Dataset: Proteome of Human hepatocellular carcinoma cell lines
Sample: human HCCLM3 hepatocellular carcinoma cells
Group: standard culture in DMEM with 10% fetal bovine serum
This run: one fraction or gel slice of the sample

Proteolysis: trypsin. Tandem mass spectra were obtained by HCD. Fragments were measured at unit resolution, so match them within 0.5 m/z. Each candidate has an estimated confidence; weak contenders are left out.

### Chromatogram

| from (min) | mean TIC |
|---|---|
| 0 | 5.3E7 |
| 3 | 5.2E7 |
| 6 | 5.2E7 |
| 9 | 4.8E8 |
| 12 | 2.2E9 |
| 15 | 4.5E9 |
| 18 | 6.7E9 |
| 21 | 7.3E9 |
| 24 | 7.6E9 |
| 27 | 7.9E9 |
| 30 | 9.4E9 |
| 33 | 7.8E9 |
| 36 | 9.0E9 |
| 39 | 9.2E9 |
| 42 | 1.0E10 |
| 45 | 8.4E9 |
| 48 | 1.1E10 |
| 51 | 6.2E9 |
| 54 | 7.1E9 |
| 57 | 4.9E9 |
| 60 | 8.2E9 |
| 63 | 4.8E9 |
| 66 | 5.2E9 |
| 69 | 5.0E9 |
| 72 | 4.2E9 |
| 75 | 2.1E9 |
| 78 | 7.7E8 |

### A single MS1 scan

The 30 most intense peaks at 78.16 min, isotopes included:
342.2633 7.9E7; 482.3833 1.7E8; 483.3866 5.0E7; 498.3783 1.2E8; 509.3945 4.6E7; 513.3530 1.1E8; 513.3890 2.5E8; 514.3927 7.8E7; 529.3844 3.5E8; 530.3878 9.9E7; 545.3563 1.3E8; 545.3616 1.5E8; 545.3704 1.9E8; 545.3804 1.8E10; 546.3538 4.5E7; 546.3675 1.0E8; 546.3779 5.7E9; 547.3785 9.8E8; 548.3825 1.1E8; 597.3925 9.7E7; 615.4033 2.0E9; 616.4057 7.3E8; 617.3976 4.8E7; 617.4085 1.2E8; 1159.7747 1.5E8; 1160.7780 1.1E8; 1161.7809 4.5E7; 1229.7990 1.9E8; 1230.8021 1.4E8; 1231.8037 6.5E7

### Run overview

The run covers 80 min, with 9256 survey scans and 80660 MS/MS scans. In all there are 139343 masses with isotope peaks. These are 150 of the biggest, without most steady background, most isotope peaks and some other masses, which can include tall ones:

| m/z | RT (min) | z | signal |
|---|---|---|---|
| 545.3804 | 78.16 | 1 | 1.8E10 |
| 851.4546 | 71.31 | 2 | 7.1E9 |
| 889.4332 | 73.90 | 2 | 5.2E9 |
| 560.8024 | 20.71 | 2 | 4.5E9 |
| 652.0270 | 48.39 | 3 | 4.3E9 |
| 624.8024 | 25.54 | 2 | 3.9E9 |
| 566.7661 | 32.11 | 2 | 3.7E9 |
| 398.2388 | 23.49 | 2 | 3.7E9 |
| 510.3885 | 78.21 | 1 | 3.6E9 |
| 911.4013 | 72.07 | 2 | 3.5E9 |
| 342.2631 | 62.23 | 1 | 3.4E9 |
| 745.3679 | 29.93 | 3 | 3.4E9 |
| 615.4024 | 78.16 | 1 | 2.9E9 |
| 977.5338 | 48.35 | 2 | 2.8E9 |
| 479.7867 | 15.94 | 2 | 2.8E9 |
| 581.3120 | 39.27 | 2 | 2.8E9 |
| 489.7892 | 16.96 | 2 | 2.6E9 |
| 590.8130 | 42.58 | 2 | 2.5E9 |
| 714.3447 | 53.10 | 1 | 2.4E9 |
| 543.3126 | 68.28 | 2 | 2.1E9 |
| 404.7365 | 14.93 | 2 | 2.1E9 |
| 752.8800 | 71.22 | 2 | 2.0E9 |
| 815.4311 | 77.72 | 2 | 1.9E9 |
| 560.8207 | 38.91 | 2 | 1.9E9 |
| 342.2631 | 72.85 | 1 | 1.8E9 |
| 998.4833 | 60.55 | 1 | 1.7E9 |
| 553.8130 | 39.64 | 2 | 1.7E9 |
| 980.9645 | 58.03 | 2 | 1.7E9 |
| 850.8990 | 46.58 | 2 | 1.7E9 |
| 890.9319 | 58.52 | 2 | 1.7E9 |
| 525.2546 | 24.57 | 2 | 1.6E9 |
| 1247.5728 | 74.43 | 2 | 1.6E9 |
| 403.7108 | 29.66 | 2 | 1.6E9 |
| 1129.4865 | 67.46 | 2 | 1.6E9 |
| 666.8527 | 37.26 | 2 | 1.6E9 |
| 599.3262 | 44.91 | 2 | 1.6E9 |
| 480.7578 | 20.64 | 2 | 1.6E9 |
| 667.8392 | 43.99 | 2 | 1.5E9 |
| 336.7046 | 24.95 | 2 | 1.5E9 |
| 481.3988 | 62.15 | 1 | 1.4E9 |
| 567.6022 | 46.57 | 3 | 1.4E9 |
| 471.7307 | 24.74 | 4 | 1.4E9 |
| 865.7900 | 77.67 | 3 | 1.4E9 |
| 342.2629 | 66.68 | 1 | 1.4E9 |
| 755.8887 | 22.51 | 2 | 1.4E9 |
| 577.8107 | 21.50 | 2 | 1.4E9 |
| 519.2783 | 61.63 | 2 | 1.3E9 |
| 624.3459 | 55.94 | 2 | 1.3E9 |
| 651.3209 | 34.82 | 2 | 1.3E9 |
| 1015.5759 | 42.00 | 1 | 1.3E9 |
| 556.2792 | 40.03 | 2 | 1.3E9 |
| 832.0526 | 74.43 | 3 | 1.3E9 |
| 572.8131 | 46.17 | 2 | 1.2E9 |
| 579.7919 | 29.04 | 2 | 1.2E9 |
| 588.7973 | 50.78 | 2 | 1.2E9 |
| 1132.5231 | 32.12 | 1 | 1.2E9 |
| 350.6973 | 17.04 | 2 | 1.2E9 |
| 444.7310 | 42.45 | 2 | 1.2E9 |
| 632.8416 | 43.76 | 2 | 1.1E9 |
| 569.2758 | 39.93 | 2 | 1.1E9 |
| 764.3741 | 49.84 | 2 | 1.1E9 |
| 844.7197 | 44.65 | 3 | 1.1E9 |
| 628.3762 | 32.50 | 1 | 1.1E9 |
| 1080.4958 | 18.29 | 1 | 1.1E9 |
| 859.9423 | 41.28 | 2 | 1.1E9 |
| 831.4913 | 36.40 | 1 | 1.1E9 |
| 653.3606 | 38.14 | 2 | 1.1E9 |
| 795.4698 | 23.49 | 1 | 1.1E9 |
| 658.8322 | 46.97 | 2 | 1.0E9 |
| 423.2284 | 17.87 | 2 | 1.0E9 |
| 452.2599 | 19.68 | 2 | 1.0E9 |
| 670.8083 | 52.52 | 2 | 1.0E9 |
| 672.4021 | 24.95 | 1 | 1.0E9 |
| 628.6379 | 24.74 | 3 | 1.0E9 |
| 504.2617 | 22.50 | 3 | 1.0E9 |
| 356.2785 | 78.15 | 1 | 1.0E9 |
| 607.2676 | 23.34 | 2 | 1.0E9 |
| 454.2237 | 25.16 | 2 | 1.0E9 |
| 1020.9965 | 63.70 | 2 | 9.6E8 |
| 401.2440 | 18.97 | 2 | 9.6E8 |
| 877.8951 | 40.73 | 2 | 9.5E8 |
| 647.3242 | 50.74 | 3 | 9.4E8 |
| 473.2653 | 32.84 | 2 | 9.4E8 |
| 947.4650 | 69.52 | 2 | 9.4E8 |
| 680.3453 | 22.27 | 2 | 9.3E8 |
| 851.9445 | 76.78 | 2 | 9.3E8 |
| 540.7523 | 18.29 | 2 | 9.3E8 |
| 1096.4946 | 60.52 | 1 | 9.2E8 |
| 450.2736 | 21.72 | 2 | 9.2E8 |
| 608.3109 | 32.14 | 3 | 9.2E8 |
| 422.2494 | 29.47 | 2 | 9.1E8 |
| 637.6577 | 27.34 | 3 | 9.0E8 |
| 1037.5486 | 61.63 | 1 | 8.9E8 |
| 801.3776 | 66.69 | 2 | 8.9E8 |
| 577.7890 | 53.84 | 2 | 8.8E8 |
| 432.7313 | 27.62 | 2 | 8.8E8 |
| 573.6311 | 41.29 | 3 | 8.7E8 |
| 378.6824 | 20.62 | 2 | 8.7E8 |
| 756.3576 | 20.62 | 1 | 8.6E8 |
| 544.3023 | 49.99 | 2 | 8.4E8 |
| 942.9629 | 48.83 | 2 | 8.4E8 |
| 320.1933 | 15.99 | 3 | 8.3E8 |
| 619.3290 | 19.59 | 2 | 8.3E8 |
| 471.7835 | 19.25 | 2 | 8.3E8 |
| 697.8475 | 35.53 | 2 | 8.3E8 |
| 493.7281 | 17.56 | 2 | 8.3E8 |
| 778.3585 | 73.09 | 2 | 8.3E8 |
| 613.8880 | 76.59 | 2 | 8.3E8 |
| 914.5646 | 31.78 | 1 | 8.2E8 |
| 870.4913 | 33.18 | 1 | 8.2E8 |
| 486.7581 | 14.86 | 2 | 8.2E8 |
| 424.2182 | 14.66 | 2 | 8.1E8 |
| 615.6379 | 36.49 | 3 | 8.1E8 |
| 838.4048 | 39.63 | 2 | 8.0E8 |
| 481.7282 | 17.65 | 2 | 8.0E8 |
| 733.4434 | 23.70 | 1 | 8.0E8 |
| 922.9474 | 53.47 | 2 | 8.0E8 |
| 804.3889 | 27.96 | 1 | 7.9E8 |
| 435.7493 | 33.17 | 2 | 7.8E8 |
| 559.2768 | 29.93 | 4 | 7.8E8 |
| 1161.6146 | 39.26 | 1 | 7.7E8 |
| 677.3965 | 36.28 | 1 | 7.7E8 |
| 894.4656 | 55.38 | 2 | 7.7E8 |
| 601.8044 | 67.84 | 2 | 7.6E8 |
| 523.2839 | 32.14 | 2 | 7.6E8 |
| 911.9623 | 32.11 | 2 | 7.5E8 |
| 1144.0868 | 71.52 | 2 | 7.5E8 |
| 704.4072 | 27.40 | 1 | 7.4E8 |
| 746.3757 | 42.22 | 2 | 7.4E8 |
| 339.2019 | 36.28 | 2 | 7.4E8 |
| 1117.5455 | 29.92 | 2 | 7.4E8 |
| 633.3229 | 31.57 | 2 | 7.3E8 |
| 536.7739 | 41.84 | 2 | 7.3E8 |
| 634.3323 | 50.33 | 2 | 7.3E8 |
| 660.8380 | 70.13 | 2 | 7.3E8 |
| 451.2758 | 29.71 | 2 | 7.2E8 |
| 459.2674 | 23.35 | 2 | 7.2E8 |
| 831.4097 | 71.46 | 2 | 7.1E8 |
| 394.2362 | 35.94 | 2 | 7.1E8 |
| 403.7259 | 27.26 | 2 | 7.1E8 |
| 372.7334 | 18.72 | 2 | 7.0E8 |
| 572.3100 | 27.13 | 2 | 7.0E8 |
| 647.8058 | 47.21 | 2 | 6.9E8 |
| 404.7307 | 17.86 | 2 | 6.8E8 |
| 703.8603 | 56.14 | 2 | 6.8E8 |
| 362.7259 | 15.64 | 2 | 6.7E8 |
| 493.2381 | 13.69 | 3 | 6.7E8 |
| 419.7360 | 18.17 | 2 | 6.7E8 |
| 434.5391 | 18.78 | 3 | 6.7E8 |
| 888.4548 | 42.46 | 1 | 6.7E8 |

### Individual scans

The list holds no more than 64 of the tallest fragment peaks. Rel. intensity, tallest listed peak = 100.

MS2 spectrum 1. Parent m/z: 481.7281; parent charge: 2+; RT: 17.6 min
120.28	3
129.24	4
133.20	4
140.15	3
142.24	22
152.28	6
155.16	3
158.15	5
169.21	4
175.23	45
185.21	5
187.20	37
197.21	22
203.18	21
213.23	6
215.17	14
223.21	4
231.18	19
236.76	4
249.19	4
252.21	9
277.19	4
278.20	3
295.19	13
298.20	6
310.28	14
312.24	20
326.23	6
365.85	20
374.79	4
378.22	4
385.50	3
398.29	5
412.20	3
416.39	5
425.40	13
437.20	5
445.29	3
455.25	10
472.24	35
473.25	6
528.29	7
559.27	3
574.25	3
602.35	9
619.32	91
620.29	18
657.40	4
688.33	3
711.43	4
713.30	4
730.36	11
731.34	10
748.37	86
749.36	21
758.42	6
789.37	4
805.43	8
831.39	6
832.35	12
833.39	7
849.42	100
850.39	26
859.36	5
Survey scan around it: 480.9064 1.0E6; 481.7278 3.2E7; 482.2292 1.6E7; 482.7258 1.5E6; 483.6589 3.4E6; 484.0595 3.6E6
Best candidate: ITEFC[+57.0215]HR
Chance of being right: 0.99
From: Protein disulfide-isomerase (P4HB, P07237)
Matched peaks: y1 = 175.23 | y2 = 312.24 | y3 = 472.24 | y4 = 619.32 | y4++ = 310.28 | y5 = 748.37 | y5++ = 374.79 | y6 = 849.42 | y6++ = 425.40 | b2 = 215.17 | y1-NH3 = 158.15 | y2-NH3 = 295.19 | y3-NH3 = 455.25 | y4-NH3 = 602.35 | y5-H2O = 730.36 | y5-H2O++ = 365.85 | y6-H2O = 831.39 | y6-NH3 = 832.35 | b2-H2O = 197.21 | b3-H2O = 326.23 | a2 = 187.20 | y4 isotope = 620.29 | y5 isotope = 749.36 | y6-NH3 isotope = 833.39 | y6 isotope = 850.39

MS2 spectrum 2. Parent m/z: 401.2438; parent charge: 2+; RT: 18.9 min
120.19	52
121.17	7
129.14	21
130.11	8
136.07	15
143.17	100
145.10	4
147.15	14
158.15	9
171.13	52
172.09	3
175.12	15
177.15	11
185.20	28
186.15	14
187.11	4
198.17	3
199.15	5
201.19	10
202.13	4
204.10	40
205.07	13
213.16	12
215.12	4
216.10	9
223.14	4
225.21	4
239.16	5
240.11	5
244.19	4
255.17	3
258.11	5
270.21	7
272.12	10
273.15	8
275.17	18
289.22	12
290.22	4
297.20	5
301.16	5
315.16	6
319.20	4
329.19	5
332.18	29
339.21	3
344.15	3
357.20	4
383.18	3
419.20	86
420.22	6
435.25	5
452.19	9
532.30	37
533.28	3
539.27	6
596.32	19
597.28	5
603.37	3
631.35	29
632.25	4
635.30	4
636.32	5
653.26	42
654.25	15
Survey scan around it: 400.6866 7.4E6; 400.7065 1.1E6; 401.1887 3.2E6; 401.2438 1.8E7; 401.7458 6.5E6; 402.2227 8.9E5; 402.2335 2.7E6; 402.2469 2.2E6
Best candidate: AVVISGAGK
Chance of being right: 0.99
From: Delta(3,5)-Delta(2,4)-dienoyl-CoA isomerase, mitochondrial (ECH1, Q13011)
Matched peaks: y1 = 147.15 | y2 = 204.10 | y3 = 275.17 | y4 = 332.18 | y5 = 419.20 | y6 = 532.30 | y7 = 631.35 | b2 = 171.13 | b3 = 270.21 | b4 = 383.18 | y1-H2O = 129.14 | y4-NH3 = 315.16 | b5-H2O = 452.19 | a2 = 143.17 | y5 isotope = 420.22 | y6 isotope = 533.28 | y7 isotope = 632.25

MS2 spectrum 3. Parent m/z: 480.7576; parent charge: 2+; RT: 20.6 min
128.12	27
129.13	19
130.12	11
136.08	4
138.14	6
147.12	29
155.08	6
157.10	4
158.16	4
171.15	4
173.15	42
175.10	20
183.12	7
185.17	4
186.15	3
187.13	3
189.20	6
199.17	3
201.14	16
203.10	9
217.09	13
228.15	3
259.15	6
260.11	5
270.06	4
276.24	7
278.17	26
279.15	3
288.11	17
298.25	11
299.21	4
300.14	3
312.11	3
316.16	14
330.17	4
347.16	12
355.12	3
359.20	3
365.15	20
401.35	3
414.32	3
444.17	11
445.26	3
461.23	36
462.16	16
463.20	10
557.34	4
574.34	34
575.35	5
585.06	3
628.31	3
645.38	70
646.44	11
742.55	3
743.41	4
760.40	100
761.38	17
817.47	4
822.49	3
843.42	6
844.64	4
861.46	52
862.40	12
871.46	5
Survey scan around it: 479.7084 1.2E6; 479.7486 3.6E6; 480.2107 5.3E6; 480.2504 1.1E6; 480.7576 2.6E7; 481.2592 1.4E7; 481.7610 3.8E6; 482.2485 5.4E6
Best candidate: VTDALNATR
Chance of being right: 0.99
From: 60 kDa heat shock protein, mitochondrial (HSPD1, P10809)
Matched peaks: y1 = 175.10 | y2 = 276.24 | y3 = 347.16 | y4 = 461.23 | y5 = 574.34 | y6 = 645.38 | y7 = 760.40 | y8 = 861.46 | b2 = 201.14 | b3 = 316.16 | y1-H2O = 157.10 | y1-NH3 = 158.16 | y2-NH3 = 259.15 | y3-NH3 = 330.17 | y4-NH3 = 444.17 | y5-NH3 = 557.34 | y6-NH3 = 628.31 | y7-NH3 = 743.41 | y8-H2O = 843.42 | b2-H2O = 183.12 | b3-H2O = 298.25 | a2 = 173.15 | a3 = 288.11 | a4 = 359.20 | y4-NH3 isotope = 445.26 | y4 isotope = 462.16 | y5 isotope = 575.35 | y6 isotope = 646.44 | y7 isotope = 761.38 | y8 isotope = 862.40

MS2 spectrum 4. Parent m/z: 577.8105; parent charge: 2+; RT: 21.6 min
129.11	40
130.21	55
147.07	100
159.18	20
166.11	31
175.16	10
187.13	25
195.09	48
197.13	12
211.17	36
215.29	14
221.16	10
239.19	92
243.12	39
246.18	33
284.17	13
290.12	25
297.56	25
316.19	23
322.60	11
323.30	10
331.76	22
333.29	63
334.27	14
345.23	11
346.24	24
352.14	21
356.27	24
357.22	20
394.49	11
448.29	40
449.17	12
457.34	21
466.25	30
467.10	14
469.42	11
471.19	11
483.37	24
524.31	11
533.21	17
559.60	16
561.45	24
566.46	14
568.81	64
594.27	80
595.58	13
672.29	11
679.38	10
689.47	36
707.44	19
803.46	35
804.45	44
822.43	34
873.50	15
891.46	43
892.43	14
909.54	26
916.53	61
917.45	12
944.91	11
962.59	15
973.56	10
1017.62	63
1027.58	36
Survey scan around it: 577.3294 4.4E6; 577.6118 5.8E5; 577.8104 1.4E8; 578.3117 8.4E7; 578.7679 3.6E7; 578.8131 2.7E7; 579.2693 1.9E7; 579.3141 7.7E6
Best candidate: HTLNQIDSVK
Chance of being right: 0.99
From: Alpha-2-HS-glycoprotein (AHSG, P12763, Bos taurus), a common contaminant
Matched peaks: y1 = 147.07 | y2 = 246.18 | y3 = 333.29 | y4 = 448.29 | y5 = 561.45 | y6 = 689.47 | y7 = 803.46 | y8 = 916.53 | y9 = 1017.62 | b2 = 239.19 | b3 = 352.14 | b4 = 466.25 | b5 = 594.27 | b6 = 707.44 | b7 = 822.43 | b8 = 909.54 | y1-H2O = 129.11 | y3-NH3 = 316.19 | b2-H2O = 221.16 | b7-H2O = 804.45 | b8-H2O = 891.46 | a2 = 211.17 | a6 = 679.38 | y6++ or b6-H2O++ = 345.23 | parent-H2O++ = 568.81 | y8 isotope = 917.45

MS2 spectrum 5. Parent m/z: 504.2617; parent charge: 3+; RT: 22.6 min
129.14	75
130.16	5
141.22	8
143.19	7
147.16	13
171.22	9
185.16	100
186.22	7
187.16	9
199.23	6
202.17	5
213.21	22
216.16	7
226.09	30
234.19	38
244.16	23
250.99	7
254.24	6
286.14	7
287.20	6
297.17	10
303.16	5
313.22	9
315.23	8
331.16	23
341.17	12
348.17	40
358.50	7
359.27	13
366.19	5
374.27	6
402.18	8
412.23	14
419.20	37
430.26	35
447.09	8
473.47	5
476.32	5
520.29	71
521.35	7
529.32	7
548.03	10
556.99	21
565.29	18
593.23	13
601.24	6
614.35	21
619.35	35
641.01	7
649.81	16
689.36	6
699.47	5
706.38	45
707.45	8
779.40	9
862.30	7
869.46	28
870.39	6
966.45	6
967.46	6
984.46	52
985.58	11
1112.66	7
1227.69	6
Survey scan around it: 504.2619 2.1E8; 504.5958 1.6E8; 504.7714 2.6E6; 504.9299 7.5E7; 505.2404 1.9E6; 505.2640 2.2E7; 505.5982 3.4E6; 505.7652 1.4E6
Best candidate: IVADKDYSVTANSK
Chance of being right: 0.99
From: L-lactate dehydrogenase B chain (LDHB, P07195)
Matched peaks: y1 = 147.16 | y2 = 234.19 | y3 = 348.17 | y4 = 419.20 | y5 = 520.29 | y6 = 619.35 | y7 = 706.38 | y8 = 869.46 | y9 = 984.46 | y10 = 1112.66 | y10++ = 556.99 | y11 = 1227.69 | y12++ = 649.81 | y13++ = 699.47 | b2 = 213.21 | y1-H2O = 129.14 | y2-H2O = 216.16 | y3-NH3 = 331.16 | y4-NH3 = 402.18 | y6-H2O = 601.24 | y7-NH3 = 689.36 | y9-H2O = 966.45 | y9-NH3 = 967.46 | y10-H2O++ = 548.03 | y12-H2O++ = 641.01 | a2 = 185.16 | y11++ or a6 = 614.35 | y5 isotope = 521.35 | y7 isotope = 707.45 | y8 isotope = 870.39 | y9 isotope = 985.58

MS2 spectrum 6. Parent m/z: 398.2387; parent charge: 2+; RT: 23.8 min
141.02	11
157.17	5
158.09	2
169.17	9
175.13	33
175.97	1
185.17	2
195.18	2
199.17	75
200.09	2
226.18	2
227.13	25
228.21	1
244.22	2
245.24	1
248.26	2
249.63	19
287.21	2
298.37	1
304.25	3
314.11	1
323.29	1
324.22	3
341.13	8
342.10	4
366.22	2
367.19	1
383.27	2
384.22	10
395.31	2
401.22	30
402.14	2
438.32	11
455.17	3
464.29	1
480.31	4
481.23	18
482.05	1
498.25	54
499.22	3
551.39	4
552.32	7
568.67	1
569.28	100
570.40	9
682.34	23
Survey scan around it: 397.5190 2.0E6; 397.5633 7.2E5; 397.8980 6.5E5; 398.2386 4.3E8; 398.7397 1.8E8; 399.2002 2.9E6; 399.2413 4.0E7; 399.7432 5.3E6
Best candidate: IIAPPER
Chance of being right: 0.99
From: Actin, cytoplasmic 1 (ACTB, P60709) (or a close relative)
Matched peaks: y1 = 175.13 | y2 = 304.25 | y3 = 401.22 | y4 = 498.25 | y4++ = 249.63 | y5 = 569.28 | y6 = 682.34 | b2 = 227.13 | b4 = 395.31 | y1-H2O = 157.17 | y3-NH3 = 384.22 | y4-H2O = 480.31 | y4-NH3 = 481.23 | y5-H2O = 551.39 | y5-NH3 = 552.32 | a2 = 199.17 | y3 isotope = 402.14 | y4-NH3 isotope = 482.05 | y4 isotope = 499.22 | y5 isotope = 570.40

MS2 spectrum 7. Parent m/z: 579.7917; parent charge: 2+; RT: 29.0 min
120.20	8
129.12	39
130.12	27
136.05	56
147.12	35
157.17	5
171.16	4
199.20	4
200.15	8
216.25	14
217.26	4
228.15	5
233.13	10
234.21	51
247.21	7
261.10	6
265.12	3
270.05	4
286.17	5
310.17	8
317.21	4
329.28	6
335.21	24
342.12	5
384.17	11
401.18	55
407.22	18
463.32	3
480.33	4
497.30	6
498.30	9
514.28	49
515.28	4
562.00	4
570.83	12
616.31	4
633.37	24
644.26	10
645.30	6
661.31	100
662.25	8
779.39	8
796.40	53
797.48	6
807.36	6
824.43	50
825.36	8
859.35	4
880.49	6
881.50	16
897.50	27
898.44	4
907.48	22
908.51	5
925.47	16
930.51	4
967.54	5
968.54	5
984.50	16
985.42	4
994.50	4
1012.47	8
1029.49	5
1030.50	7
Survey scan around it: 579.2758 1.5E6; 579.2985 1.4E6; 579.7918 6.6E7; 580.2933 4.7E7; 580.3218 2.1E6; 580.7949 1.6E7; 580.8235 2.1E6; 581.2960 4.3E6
Best candidate: REDIFYTSK
Chance of being right: 0.99
From: Aldo-keto reductase family 1 member C1 (AKR1C1, Q04828) (or a close relative)
Matched peaks: y1 = 147.12 | y2 = 234.21 | y3 = 335.21 | y4 = 498.30 | b2 = 286.17 | b3 = 401.18 | b4 = 514.28 | b5 = 661.31 | b6 = 824.43 | b7 = 925.47 | b8 = 1012.47 | y2-H2O = 216.25 | y3-H2O = 317.21 | y4-H2O = 480.33 | b3-NH3 = 384.17 | b4-NH3 = 497.30 | b5-NH3 = 644.26 | b6-NH3 = 807.36 | b7-H2O = 907.48 | b8-H2O = 994.50 | a5 = 633.37 | a7 = 897.50 | a1 or y1-H2O = 129.12 | y8-H2O or a8 = 984.50 | parent-H2O++ = 570.83 | immonium F = 120.20 | immonium Y = 136.05 | b4 isotope = 515.28 | b5 isotope = 662.25 | b6 isotope = 825.36

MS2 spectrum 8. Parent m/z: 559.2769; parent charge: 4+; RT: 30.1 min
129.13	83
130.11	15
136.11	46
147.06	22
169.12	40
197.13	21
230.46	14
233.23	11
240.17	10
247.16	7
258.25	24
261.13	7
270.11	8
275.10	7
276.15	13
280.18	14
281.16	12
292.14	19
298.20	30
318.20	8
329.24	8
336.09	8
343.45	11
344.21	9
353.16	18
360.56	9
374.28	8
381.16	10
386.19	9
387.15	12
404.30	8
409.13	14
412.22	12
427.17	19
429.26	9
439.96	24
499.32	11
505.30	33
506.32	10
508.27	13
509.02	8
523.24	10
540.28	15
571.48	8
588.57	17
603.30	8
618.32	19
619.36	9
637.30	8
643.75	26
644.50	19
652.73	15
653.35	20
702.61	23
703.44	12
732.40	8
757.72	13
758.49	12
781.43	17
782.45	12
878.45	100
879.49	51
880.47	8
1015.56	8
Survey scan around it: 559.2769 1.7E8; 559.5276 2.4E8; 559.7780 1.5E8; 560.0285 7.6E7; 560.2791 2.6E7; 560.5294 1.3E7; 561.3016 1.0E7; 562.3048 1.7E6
Best candidate: YKPVTNQVEC[+57.0215]HPYLTQEK
Chance of being right: 0.99
From: Aldo-keto reductase family 1 member B10 (AKR1B10, O60218) (or a close relative)
Matched peaks: y1 = 147.06 | y2 = 276.15 | y3 = 404.30 | y4 = 505.30 | y5 = 618.32 | y6 = 781.43 | y7 = 878.45 | y7++ = 439.96 | y8 = 1015.56 | y8++ = 508.27 | y9++ = 588.57 | y10++ = 652.73 | y11++ = 702.61 | b2 = 292.14 | y1-H2O = 129.13 | y3-H2O = 386.19 | y3-NH3 = 387.15 | b2-NH3 = 275.10 | immonium Y = 136.11 | y4 isotope = 506.32 | y5 isotope = 619.36 | y7 isotope = 879.49

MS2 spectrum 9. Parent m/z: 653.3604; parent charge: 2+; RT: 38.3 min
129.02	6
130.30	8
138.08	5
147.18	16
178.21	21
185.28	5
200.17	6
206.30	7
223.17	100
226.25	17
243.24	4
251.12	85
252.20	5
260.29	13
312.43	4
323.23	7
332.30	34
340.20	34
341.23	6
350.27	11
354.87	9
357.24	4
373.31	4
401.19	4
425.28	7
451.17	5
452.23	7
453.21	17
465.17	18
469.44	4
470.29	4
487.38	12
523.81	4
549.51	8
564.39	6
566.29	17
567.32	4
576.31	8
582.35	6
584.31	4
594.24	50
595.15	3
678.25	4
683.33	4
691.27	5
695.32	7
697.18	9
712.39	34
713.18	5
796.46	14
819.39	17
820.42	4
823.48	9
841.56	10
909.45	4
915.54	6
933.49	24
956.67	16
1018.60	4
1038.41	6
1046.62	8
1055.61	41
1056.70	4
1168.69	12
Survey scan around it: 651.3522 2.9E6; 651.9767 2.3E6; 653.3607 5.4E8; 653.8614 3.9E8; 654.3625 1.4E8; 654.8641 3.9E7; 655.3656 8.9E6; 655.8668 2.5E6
Best candidate: HLVDEPQNLIK
Chance of being right: 0.99
From: Albumin (ALB, P02769, Bos taurus), a common contaminant
Matched peaks: y1 = 147.18 | y2 = 260.29 | y3 = 373.31 | y4 = 487.38 | y6 = 712.39 | y7 = 841.56 | y8 = 956.67 | y9 = 1055.61 | y10 = 1168.69 | b2 = 251.12 | b3 = 350.27 | b4 = 465.17 | b5 = 594.24 | b6 = 691.27 | b7 = 819.39 | b8 = 933.49 | b9 = 1046.62 | y2-NH3 = 243.24 | y4-H2O = 469.44 | y7-H2O = 823.48 | b3-H2O = 332.30 | b5-H2O = 576.31 | b8-H2O = 915.54 | a2 = 223.17 | a5 = 566.29 | a9 = 1018.60 | b5 isotope = 595.15 | b7 isotope = 820.42 | y9 isotope = 1056.70

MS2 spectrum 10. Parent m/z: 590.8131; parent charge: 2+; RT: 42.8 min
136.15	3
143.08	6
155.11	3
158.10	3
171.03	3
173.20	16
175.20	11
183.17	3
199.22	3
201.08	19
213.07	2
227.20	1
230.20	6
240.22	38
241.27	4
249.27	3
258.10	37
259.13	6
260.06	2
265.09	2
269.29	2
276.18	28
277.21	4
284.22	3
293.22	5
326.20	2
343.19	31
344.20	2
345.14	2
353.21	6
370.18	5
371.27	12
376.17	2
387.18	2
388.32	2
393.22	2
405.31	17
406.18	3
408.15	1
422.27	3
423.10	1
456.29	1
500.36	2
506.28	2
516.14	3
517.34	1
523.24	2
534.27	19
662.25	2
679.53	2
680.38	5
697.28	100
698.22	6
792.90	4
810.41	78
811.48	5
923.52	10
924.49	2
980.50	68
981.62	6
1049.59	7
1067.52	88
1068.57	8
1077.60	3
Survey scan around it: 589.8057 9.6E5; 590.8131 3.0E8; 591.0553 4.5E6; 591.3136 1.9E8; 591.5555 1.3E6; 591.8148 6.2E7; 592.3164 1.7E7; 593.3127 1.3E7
Best candidate: ISGLIYEETR
Chance of being right: 0.99
From: Histone H4 (H4C1, P62805)
Matched peaks: y1 = 175.20 | y2 = 276.18 | y3 = 405.31 | y4 = 534.27 | y5 = 697.28 | y6 = 810.41 | y7 = 923.52 | y8 = 980.50 | y9 = 1067.52 | b2 = 201.08 | b3 = 258.10 | b4 = 371.27 | y1-NH3 = 158.10 | y3-H2O = 387.18 | y5-NH3 = 680.38 | y9-H2O = 1049.59 | b2-H2O = 183.17 | b3-H2O = 240.22 | b4-H2O = 353.21 | a2 = 173.20 | a3 = 230.20 | a4 = 343.19 | immonium Y = 136.15 | y3 isotope = 406.18 | y5 isotope = 698.22 | y6 isotope = 811.48 | y7 isotope = 924.49 | y8 isotope = 981.62 | y9 isotope = 1068.57

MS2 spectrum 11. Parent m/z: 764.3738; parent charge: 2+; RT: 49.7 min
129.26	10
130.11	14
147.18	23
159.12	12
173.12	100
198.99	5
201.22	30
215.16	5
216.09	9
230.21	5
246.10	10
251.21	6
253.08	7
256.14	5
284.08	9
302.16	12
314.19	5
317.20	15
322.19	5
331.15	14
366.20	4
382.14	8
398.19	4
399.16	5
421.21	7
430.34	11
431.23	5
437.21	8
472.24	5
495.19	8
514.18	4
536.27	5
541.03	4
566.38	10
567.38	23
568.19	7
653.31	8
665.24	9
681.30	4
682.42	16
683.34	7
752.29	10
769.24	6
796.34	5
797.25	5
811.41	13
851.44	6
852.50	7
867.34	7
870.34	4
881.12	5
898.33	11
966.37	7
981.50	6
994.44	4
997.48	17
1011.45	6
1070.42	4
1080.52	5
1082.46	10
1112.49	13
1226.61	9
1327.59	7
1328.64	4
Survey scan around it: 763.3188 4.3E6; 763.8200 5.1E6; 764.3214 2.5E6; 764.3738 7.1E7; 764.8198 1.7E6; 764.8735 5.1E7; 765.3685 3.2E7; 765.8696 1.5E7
Best candidate: SLTNDWEDHLAVK
Chance of being right: 0.99
From: Heat shock protein HSP 90-beta (HSP90AB1, P08238) (or a close relative)
Matched peaks: y1 = 147.18 | y2 = 246.10 | y3 = 317.20 | y4 = 430.34 | y5 = 567.38 | y6 = 682.42 | y7 = 811.41 | y8 = 997.48 | y9 = 1112.49 | y10 = 1226.61 | y11 = 1327.59 | b2 = 201.22 | b3 = 302.16 | y1-NH3 = 130.11 | b3-H2O = 284.08 | b4-H2O = 398.19 | b4-NH3 = 399.16 | b5-NH3 = 514.18 | b9-H2O = 1080.52 | a2 = 173.12 | a9 = 1070.42 | immonium W = 159.12 | y5 isotope = 568.19 | y6 isotope = 683.34 | y11 isotope = 1328.64

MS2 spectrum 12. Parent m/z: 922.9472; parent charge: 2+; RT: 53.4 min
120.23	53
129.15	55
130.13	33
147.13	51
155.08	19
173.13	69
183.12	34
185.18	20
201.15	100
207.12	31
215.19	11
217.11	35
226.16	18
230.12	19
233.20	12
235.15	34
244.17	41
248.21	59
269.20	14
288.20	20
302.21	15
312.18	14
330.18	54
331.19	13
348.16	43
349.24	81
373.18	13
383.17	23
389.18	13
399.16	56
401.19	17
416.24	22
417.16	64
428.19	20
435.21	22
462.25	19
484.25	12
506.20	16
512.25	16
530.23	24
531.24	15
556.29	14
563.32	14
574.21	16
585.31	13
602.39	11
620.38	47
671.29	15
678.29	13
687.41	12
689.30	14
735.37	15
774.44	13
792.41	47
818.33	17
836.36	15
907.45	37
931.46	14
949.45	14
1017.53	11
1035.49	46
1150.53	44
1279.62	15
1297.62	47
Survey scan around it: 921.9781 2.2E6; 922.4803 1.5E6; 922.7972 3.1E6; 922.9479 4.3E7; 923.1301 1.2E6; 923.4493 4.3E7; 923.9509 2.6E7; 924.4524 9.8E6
Best candidate: EAFSLFDKDGDGTITTK
Chance of being right: 0.99
From: Calmodulin-1 (CALM1, P0DP23)
Matched peaks: y1 = 147.13 | y2 = 248.21 | y3 = 349.24 | y4 = 462.25 | y5 = 563.32 | y6 = 620.38 | y7 = 735.37 | y8 = 792.41 | y9 = 907.45 | y10 = 1035.49 | y11 = 1150.53 | y12 = 1297.62 | b2 = 201.15 | b3 = 348.16 | b4 = 435.21 | y1-H2O = 129.15 | y2-H2O = 230.12 | y6-H2O = 602.39 | y8-H2O = 774.44 | y10-H2O = 1017.53 | y12-H2O = 1279.62 | b2-H2O = 183.12 | b3-H2O = 330.18 | b4-H2O = 417.16 | b5-H2O = 530.23 | b6-NH3 = 678.29 | a2 = 173.13 | immonium F = 120.23

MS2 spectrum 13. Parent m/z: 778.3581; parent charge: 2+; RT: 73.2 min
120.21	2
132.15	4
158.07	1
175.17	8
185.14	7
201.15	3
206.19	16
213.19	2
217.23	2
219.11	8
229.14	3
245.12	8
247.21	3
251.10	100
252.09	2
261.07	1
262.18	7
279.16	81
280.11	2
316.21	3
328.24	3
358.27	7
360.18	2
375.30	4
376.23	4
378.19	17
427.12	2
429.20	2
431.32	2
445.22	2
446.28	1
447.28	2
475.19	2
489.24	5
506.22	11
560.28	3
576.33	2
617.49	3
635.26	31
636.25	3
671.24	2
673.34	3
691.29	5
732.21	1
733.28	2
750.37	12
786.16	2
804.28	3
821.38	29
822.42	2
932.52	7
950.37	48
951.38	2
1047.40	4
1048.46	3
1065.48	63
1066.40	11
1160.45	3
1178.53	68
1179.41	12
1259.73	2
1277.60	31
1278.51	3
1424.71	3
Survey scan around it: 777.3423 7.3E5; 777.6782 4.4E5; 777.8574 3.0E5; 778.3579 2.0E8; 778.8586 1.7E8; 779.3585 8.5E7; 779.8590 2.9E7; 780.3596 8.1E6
Best candidate: MFVLDEADEMLSR
Chance of being right: 0.99
From: Eukaryotic initiation factor 4A-I (EIF4A1, P60842) (or a close relative)
Matched peaks: y1 = 175.17 | y2 = 262.18 | y3 = 375.30 | y4 = 506.22 | y5 = 635.26 | y6 = 750.37 | y7 = 821.38 | y8 = 950.37 | y9 = 1065.48 | y10 = 1178.53 | y11 = 1277.60 | y12 = 1424.71 | b2 = 279.16 | b3 = 378.19 | y1-NH3 = 158.07 | y2-NH3 = 245.12 | y3-NH3 = 358.27 | y4-NH3 = 489.24 | y6-NH3 = 733.28 | y7-NH3 = 804.28 | y8-H2O = 932.52 | y9-H2O = 1047.40 | y10-H2O = 1160.45 | y11-H2O = 1259.73 | b2-H2O = 261.07 | b3-H2O = 360.18 | a2 = 251.10 | y5 isotope = 636.25 | y7 isotope = 822.42 | y8 isotope = 951.38 | y9 isotope = 1066.40 | y10 isotope = 1179.41 | y11 isotope = 1278.51

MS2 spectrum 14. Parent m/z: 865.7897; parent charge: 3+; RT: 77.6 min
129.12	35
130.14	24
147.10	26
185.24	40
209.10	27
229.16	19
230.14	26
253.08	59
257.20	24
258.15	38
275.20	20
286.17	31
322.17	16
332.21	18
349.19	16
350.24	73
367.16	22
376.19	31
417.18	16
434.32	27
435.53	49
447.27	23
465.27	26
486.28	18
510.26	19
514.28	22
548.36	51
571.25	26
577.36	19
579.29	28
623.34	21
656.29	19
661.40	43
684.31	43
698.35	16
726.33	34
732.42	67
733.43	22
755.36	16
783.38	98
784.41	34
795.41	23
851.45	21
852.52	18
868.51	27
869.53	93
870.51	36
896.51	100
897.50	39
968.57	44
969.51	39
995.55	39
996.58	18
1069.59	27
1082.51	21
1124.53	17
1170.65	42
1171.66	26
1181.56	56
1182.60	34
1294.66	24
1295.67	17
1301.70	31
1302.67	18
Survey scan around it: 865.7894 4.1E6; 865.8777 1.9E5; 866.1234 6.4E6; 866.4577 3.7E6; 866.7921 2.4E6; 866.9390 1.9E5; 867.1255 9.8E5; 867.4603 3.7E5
Best candidate: VIHDNFGIVEGLMTTVHAITATQK
Chance of being right: 0.99
From: Glyceraldehyde-3-phosphate dehydrogenase (GAPDH, P04406)
Matched peaks: y1 = 147.10 | y2 = 275.20 | y3 = 376.19 | y4 = 447.27 | y5 = 548.36 | y6 = 661.40 | y7 = 732.42 | y8 = 869.53 | y8++ = 435.53 | y9 = 968.57 | y10 = 1069.59 | y11 = 1170.65 | y12 = 1301.70 | y22+++ = 795.41 | b3 = 350.24 | b4 = 465.27 | b5 = 579.29 | b6 = 726.33 | b7 = 783.38 | b8 = 896.51 | b9 = 995.55 | b10 = 1124.53 | b11 = 1181.56 | b12 = 1294.66 | y1-H2O = 129.12 | y2-H2O = 257.20 | y2-NH3 = 258.15 | y8-H2O = 851.45 | b3-H2O = 332.21 | a2 = 185.24 | a6 = 698.35 | a8 = 868.51 | y7 isotope = 733.43 | b7 isotope = 784.41 | y8 isotope = 870.51 | b8 isotope = 897.50 | b9 isotope = 996.58 | y11 isotope = 1171.66 | b11 isotope = 1182.60 | b12 isotope = 1295.67 | y12 isotope = 1302.67

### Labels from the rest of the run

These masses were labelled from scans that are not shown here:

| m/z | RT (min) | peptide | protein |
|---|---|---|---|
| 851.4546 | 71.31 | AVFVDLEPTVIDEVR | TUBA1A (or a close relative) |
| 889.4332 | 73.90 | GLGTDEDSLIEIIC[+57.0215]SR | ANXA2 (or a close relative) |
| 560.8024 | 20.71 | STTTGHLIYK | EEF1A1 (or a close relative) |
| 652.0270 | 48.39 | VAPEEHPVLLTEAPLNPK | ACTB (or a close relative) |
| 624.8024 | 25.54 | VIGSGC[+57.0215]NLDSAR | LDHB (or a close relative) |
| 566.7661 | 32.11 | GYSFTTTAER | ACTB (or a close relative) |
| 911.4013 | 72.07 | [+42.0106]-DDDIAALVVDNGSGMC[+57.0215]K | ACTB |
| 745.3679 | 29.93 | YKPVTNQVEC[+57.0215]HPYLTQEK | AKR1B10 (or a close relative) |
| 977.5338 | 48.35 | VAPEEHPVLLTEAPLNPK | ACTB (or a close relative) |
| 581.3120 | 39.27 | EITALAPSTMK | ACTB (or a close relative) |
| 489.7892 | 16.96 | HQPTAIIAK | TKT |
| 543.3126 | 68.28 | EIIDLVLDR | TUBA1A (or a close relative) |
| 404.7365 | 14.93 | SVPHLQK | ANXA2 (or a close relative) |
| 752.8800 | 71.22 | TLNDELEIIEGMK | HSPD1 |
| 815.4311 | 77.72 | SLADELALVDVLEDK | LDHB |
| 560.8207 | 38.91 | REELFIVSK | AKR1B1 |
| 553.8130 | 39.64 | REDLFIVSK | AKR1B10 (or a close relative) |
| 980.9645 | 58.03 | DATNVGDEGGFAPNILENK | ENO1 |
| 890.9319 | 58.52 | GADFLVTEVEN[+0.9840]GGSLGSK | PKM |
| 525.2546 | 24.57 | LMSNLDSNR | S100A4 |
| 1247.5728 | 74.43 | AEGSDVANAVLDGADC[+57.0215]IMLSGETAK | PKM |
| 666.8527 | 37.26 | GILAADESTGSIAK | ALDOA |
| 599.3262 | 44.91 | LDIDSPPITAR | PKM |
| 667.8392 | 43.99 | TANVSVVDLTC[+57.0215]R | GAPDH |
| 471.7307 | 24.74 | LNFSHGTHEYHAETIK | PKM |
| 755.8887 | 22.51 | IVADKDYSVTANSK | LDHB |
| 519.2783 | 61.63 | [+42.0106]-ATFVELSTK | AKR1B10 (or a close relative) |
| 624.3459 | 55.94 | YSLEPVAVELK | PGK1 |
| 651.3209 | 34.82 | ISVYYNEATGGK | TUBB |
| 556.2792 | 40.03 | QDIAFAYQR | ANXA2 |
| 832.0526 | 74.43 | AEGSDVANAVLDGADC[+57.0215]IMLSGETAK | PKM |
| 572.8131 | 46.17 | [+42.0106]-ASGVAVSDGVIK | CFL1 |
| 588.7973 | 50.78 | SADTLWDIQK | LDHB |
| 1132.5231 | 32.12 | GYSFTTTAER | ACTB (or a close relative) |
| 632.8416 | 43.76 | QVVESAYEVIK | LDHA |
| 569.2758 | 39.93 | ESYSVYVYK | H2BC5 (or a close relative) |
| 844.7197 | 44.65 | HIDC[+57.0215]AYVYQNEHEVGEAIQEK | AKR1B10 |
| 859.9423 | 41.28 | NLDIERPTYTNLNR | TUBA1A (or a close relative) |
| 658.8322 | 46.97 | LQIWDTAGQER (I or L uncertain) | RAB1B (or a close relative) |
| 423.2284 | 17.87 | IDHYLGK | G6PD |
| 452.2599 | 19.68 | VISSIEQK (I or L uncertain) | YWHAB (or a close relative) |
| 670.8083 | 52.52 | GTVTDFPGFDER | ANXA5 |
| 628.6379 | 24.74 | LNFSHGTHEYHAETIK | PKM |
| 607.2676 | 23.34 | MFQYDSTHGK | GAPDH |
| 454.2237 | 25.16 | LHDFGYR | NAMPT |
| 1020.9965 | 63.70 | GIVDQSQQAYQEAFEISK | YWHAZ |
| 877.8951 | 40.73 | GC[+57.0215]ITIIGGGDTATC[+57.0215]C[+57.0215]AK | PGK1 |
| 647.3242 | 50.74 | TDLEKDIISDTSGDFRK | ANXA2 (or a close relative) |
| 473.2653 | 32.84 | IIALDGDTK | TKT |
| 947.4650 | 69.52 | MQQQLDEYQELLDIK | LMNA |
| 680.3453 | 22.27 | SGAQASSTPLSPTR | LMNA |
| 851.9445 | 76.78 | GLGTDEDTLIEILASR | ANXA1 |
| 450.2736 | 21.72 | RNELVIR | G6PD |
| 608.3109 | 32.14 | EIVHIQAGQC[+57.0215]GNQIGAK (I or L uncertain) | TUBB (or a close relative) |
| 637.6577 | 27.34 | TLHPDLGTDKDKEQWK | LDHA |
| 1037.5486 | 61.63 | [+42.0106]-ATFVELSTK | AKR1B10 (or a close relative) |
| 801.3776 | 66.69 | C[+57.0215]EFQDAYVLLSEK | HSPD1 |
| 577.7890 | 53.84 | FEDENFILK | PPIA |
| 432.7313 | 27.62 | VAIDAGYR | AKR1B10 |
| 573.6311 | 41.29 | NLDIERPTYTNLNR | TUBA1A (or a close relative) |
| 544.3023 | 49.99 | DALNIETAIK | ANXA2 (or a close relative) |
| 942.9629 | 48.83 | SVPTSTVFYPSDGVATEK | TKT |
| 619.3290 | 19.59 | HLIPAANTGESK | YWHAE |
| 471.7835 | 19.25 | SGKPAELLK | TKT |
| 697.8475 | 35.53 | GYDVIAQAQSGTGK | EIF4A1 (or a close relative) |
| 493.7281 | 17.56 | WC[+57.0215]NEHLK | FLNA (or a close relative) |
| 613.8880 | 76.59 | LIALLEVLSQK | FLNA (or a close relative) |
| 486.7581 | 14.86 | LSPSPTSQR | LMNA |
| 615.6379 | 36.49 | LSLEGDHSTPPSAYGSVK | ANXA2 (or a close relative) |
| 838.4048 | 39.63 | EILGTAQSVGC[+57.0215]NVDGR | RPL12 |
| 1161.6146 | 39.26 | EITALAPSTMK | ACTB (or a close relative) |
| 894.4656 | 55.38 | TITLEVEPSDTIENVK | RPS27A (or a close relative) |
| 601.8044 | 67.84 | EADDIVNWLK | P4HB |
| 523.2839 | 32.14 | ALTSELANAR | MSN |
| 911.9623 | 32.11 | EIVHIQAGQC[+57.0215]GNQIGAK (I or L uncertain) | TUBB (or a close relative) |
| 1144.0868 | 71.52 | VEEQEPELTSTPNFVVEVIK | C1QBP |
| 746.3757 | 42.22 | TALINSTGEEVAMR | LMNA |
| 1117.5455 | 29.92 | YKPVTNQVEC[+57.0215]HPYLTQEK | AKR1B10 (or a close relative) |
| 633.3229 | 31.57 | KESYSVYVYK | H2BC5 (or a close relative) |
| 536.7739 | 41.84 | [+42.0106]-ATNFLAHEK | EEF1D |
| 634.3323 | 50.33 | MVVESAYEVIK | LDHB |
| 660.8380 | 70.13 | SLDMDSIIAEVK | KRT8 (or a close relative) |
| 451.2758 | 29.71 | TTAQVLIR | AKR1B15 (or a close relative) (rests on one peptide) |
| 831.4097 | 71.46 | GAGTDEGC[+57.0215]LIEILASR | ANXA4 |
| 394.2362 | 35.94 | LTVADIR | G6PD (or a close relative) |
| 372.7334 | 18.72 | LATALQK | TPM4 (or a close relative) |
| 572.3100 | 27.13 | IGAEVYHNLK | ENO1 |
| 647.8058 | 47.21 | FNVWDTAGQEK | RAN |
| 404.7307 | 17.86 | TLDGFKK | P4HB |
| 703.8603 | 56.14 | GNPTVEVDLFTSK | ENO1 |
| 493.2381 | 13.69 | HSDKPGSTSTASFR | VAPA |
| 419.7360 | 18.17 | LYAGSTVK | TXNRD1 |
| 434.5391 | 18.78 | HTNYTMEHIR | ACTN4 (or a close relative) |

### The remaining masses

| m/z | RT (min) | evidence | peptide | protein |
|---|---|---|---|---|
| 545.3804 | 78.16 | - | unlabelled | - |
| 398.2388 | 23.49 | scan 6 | IIAPPER | ACTB (or a close relative) |
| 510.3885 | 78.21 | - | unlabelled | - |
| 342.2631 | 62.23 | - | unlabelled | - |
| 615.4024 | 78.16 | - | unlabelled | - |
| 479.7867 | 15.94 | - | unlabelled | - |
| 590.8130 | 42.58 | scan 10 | ISGLIYEETR | H4C1 |
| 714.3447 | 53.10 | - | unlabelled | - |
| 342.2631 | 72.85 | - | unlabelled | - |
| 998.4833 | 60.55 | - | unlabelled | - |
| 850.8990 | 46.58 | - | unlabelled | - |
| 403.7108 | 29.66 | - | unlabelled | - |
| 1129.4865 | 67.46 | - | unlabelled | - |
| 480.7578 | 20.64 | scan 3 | VTDALNATR | HSPD1 |
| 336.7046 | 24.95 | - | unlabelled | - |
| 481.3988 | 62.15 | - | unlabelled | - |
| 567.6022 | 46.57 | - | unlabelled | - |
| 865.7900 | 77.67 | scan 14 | VIHDNFGIVEGLMTTVHAITATQK | GAPDH |
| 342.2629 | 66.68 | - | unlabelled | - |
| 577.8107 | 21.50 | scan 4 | HTLNQIDSVK | AHSG of Bos taurus, a contaminant |
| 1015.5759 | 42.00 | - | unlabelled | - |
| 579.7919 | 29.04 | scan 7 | REDIFYTSK | AKR1C1 (or a close relative) |
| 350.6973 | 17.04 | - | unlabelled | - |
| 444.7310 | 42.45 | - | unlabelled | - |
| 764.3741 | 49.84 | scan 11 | SLTNDWEDHLAVK | HSP90AB1 (or a close relative) |
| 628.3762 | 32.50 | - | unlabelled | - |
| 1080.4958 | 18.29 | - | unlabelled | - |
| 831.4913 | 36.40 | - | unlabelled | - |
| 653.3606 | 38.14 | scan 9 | HLVDEPQNLIK | ALB of Bos taurus, a contaminant |
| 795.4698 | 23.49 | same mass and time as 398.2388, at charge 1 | IIAPPER | ACTB (or a close relative) |
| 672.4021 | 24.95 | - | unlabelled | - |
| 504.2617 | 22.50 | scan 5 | IVADKDYSVTANSK | LDHB |
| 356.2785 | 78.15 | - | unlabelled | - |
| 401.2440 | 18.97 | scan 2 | AVVISGAGK | ECH1 |
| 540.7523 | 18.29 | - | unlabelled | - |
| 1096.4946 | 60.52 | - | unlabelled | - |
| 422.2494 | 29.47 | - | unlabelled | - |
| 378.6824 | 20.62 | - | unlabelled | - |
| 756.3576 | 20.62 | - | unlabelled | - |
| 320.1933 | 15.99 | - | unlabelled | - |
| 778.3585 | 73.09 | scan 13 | MFVLDEADEMLSR | EIF4A1 (or a close relative) |
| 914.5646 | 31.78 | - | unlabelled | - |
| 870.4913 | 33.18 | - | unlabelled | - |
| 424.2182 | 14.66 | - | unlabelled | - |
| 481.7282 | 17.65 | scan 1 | ITEFC[+57.0215]HR | P4HB |
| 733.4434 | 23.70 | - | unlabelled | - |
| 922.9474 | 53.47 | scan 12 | EAFSLFDKDGDGTITTK | CALM1 |
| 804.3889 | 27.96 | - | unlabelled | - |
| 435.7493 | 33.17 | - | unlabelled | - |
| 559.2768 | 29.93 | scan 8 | YKPVTNQVEC[+57.0215]HPYLTQEK | AKR1B10 (or a close relative) |
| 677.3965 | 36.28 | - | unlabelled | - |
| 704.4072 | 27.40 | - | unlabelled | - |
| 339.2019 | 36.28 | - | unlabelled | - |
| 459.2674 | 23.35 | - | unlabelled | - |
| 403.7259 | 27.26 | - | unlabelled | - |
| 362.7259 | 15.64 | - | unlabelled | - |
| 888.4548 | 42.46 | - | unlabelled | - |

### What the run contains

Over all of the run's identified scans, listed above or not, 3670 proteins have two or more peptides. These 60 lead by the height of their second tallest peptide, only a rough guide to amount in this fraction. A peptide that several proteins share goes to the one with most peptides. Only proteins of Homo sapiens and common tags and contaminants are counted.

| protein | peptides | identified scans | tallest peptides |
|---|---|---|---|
| Actin, cytoplasmic 1 (ACTB, P60709) | 39 | 354 | 4.3E9 3.7E9 3.7E9 |
| Tubulin alpha-1A chain (TUBA1A, Q71U36) (or a close relative) | 27 | 159 | 7.1E9 2.1E9 1.1E9 |
| Annexin A2 (ANXA2, P07355) | 27 | 99 | 5.2E9 2.1E9 1.3E9 |
| Elongation factor 1-alpha 1 (EEF1A1, P68104) (or a close relative) | 24 | 88 | 4.5E9 2.0E9 3.5E8 |
| L-lactate dehydrogenase B chain (LDHB, P07195) | 18 | 73 | 3.9E9 2.0E9 1.9E9 |
| Aldo-keto reductase family 1 member B10 (AKR1B10, O60218) | 30 | 89 | 3.4E9 1.7E9 1.3E9 |
| Pyruvate kinase PKM (PKM, P14618) | 33 | 207 | 1.7E9 1.6E9 1.6E9 |
| 60 kDa heat shock protein, mitochondrial (HSPD1, P10809) | 26 | 129 | 2.0E9 1.6E9 8.9E8 |
| Glyceraldehyde-3-phosphate dehydrogenase (GAPDH, P04406) | 30 | 132 | 1.5E9 1.4E9 1.0E9 |
| Heat shock protein HSP 90-beta (HSP90AB1, P08238) | 36 | 287 | 2.9E9 1.1E9 5.7E8 |
| Glucose-6-phosphate 1-dehydrogenase (G6PD, P11413) | 41 | 102 | 1.4E9 1.0E9 9.2E8 |
| Nicotinamide phosphoribosyltransferase (NAMPT, P43490) | 27 | 74 | 1.4E9 1.0E9 6.6E8 |
| Phosphoglycerate kinase 1 (PGK1, P00558) | 24 | 54 | 1.3E9 9.5E8 3.6E8 |
| Transketolase (TKT, P29401) | 44 | 128 | 2.6E9 9.4E8 8.4E8 |
| Prelamin-A/C (LMNA, P02545) | 38 | 160 | 9.4E8 9.3E8 8.2E8 |
| Fructose-bisphosphate aldolase A (ALDOA, P04075) | 34 | 88 | 1.6E9 9.3E8 6.3E8 |
| Tubulin beta chain (TUBB, P07437) | 30 | 166 | 1.3E9 9.2E8 5.0E8 |
| L-lactate dehydrogenase A chain (LDHA, P00338) | 11 | 22 | 1.1E9 9.0E8 7.3E7 |
| Filamin-A (FLNA, P21333) | 111 | 330 | 8.3E8 8.3E8 6.5E8 |
| Eukaryotic initiation factor 4A-I (EIF4A1, P60842) | 20 | 90 | 8.3E8 8.3E8 5.3E8 |
| Protein disulfide-isomerase (P4HB, P07237) | 19 | 61 | 8.0E8 7.6E8 6.8E8 |
| Histone H2B type 1-D (H2BC5, P58876) (or a close relative) | 2 | 10 | 1.1E9 7.3E8 |
| Alpha-enolase (ENO1, P06733) | 29 | 61 | 1.7E9 7.0E8 6.8E8 |
| GTP-binding nuclear protein Ran (RAN, P62826) | 10 | 22 | 8.7E8 6.9E8 3.4E8 |
| Endoplasmic reticulum chaperone BiP (HSPA5, P11021) | 21 | 53 | 1.1E9 6.8E8 6.3E8 |
| Alpha-actinin-4 (ACTN4, O43707) | 51 | 176 | 7.9E8 6.7E8 5.0E8 |
| Keratin, type II cytoskeletal 8 (KRT8, P05787) | 19 | 101 | 7.3E8 6.5E8 5.1E8 |
| Moesin (MSN, P26038) | 21 | 84 | 7.6E8 6.4E8 5.5E8 |
| Peptidyl-prolyl cis-trans isomerase A (PPIA, P62937) | 9 | 28 | 8.8E8 6.1E8 2.6E8 |
| Albumin (ALB, P02769, Bos taurus), a common contaminant | 38 | 122 | 1.1E9 5.9E8 4.5E8 |
| Aldo-keto reductase family 1 member B1 (AKR1B1, P15121) | 14 | 124 | 1.9E9 5.7E8 3.1E8 |
| Annexin A5 (ANXA5, P08758) | 21 | 35 | 1.0E9 5.7E8 4.6E8 |
| 14-3-3 protein beta/alpha (YWHAB, P31946) | 9 | 26 | 1.0E9 5.6E8 3.5E8 |
| Aldo-keto reductase family 1 member C1 (AKR1C1, Q04828) (or a close relative) | 27 | 76 | 1.2E9 5.4E8 3.0E8 |
| 6-phosphogluconate dehydrogenase, decarboxylating (PGD, P52209) | 16 | 28 | 5.7E8 5.3E8 1.1E8 |
| Tubulin beta-4B chain (TUBB4B, P68371) | 4 | 27 | 5.9E8 5.2E8 1.9E7 |
| Complement component 1 Q subcomponent-binding protein, mitochondrial (C1QBP, Q07021) | 7 | 37 | 7.5E8 5.0E8 7.2E7 |
| Ubiquitin-ribosomal protein eS31 fusion protein (RPS27A, P62979) | 6 | 18 | 7.7E8 5.0E8 1.2E8 |
| Cofilin-1 (CFL1, P23528) | 12 | 27 | 1.2E9 4.9E8 4.7E8 |
| Annexin A1 (ANXA1, P04083) | 19 | 58 | 9.3E8 4.8E8 4.0E8 |
| Aldehyde dehydrogenase 1A1 (ALDH1A1, P00352) | 22 | 45 | 5.7E8 4.7E8 4.2E8 |
| Elongation factor 2 (EEF2, P13639) | 28 | 112 | 4.9E8 4.6E8 4.1E8 |
| Elongation factor 1-delta (EEF1D, P29692) | 14 | 45 | 7.3E8 4.3E8 3.0E8 |
| Peroxiredoxin-1 (PRDX1, Q06830) | 11 | 37 | 5.6E8 4.3E8 4.0E8 |
| Isoform 2 of Tropomyosin alpha-3 chain (TPM3, P06753-2) | 11 | 34 | 5.7E8 4.3E8 3.9E8 |
| Liver carboxylesterase 1 (CES1, P23141) | 22 | 75 | 5.0E8 4.1E8 2.9E8 |
| Calmodulin-1 (CALM1, P0DP23) | 8 | 43 | 8.0E8 4.1E8 1.3E8 |
| Nucleoside diphosphate kinase B (NME2, P22392) (or a close relative) | 9 | 42 | 4.2E8 4.1E8 2.6E8 |
| Triosephosphate isomerase (TPI1, P60174) | 16 | 37 | 5.7E8 4.1E8 3.4E8 |
| Annexin A4 (ANXA4, P09525) | 15 | 36 | 7.1E8 4.1E8 3.9E8 |
| Eukaryotic translation initiation factor 5A-1 (EIF5A, P63241) (or a close relative) | 6 | 55 | 4.4E8 3.7E8 9.5E7 |
| ADP/ATP translocase 3 (SLC25A6, P12236) | 17 | 50 | 5.8E8 3.7E8 2.1E8 |
| Adenosylhomocysteinase (AHCY, P23526) | 16 | 36 | 4.0E8 3.7E8 2.7E8 |
| Transitional endoplasmic reticulum ATPase (VCP, P55072) | 26 | 59 | 3.9E8 3.6E8 2.0E8 |
| 14-3-3 protein epsilon (YWHAE, P62258) | 16 | 60 | 8.3E8 3.5E8 2.3E8 |
| Nucleolin (NCL, P19338) | 15 | 35 | 3.8E8 3.5E8 2.4E8 |
| Histone H2B type 3-B (H2BC26, Q8N257) (or a close relative) | 7 | 22 | 5.7E8 3.5E8 1.4E8 |
| Heterogeneous nuclear ribonucleoproteins A2/B1 (HNRNPA2B1, P22626) | 26 | 88 | 3.8E8 3.4E8 2.9E8 |
| Macrophage-capping protein (CAPG, P40121) | 12 | 40 | 4.5E8 3.4E8 1.2E8 |
| Tropomyosin alpha-4 chain (TPM4, P67936) | 12 | 39 | 7.0E8 3.4E8 1.8E8 |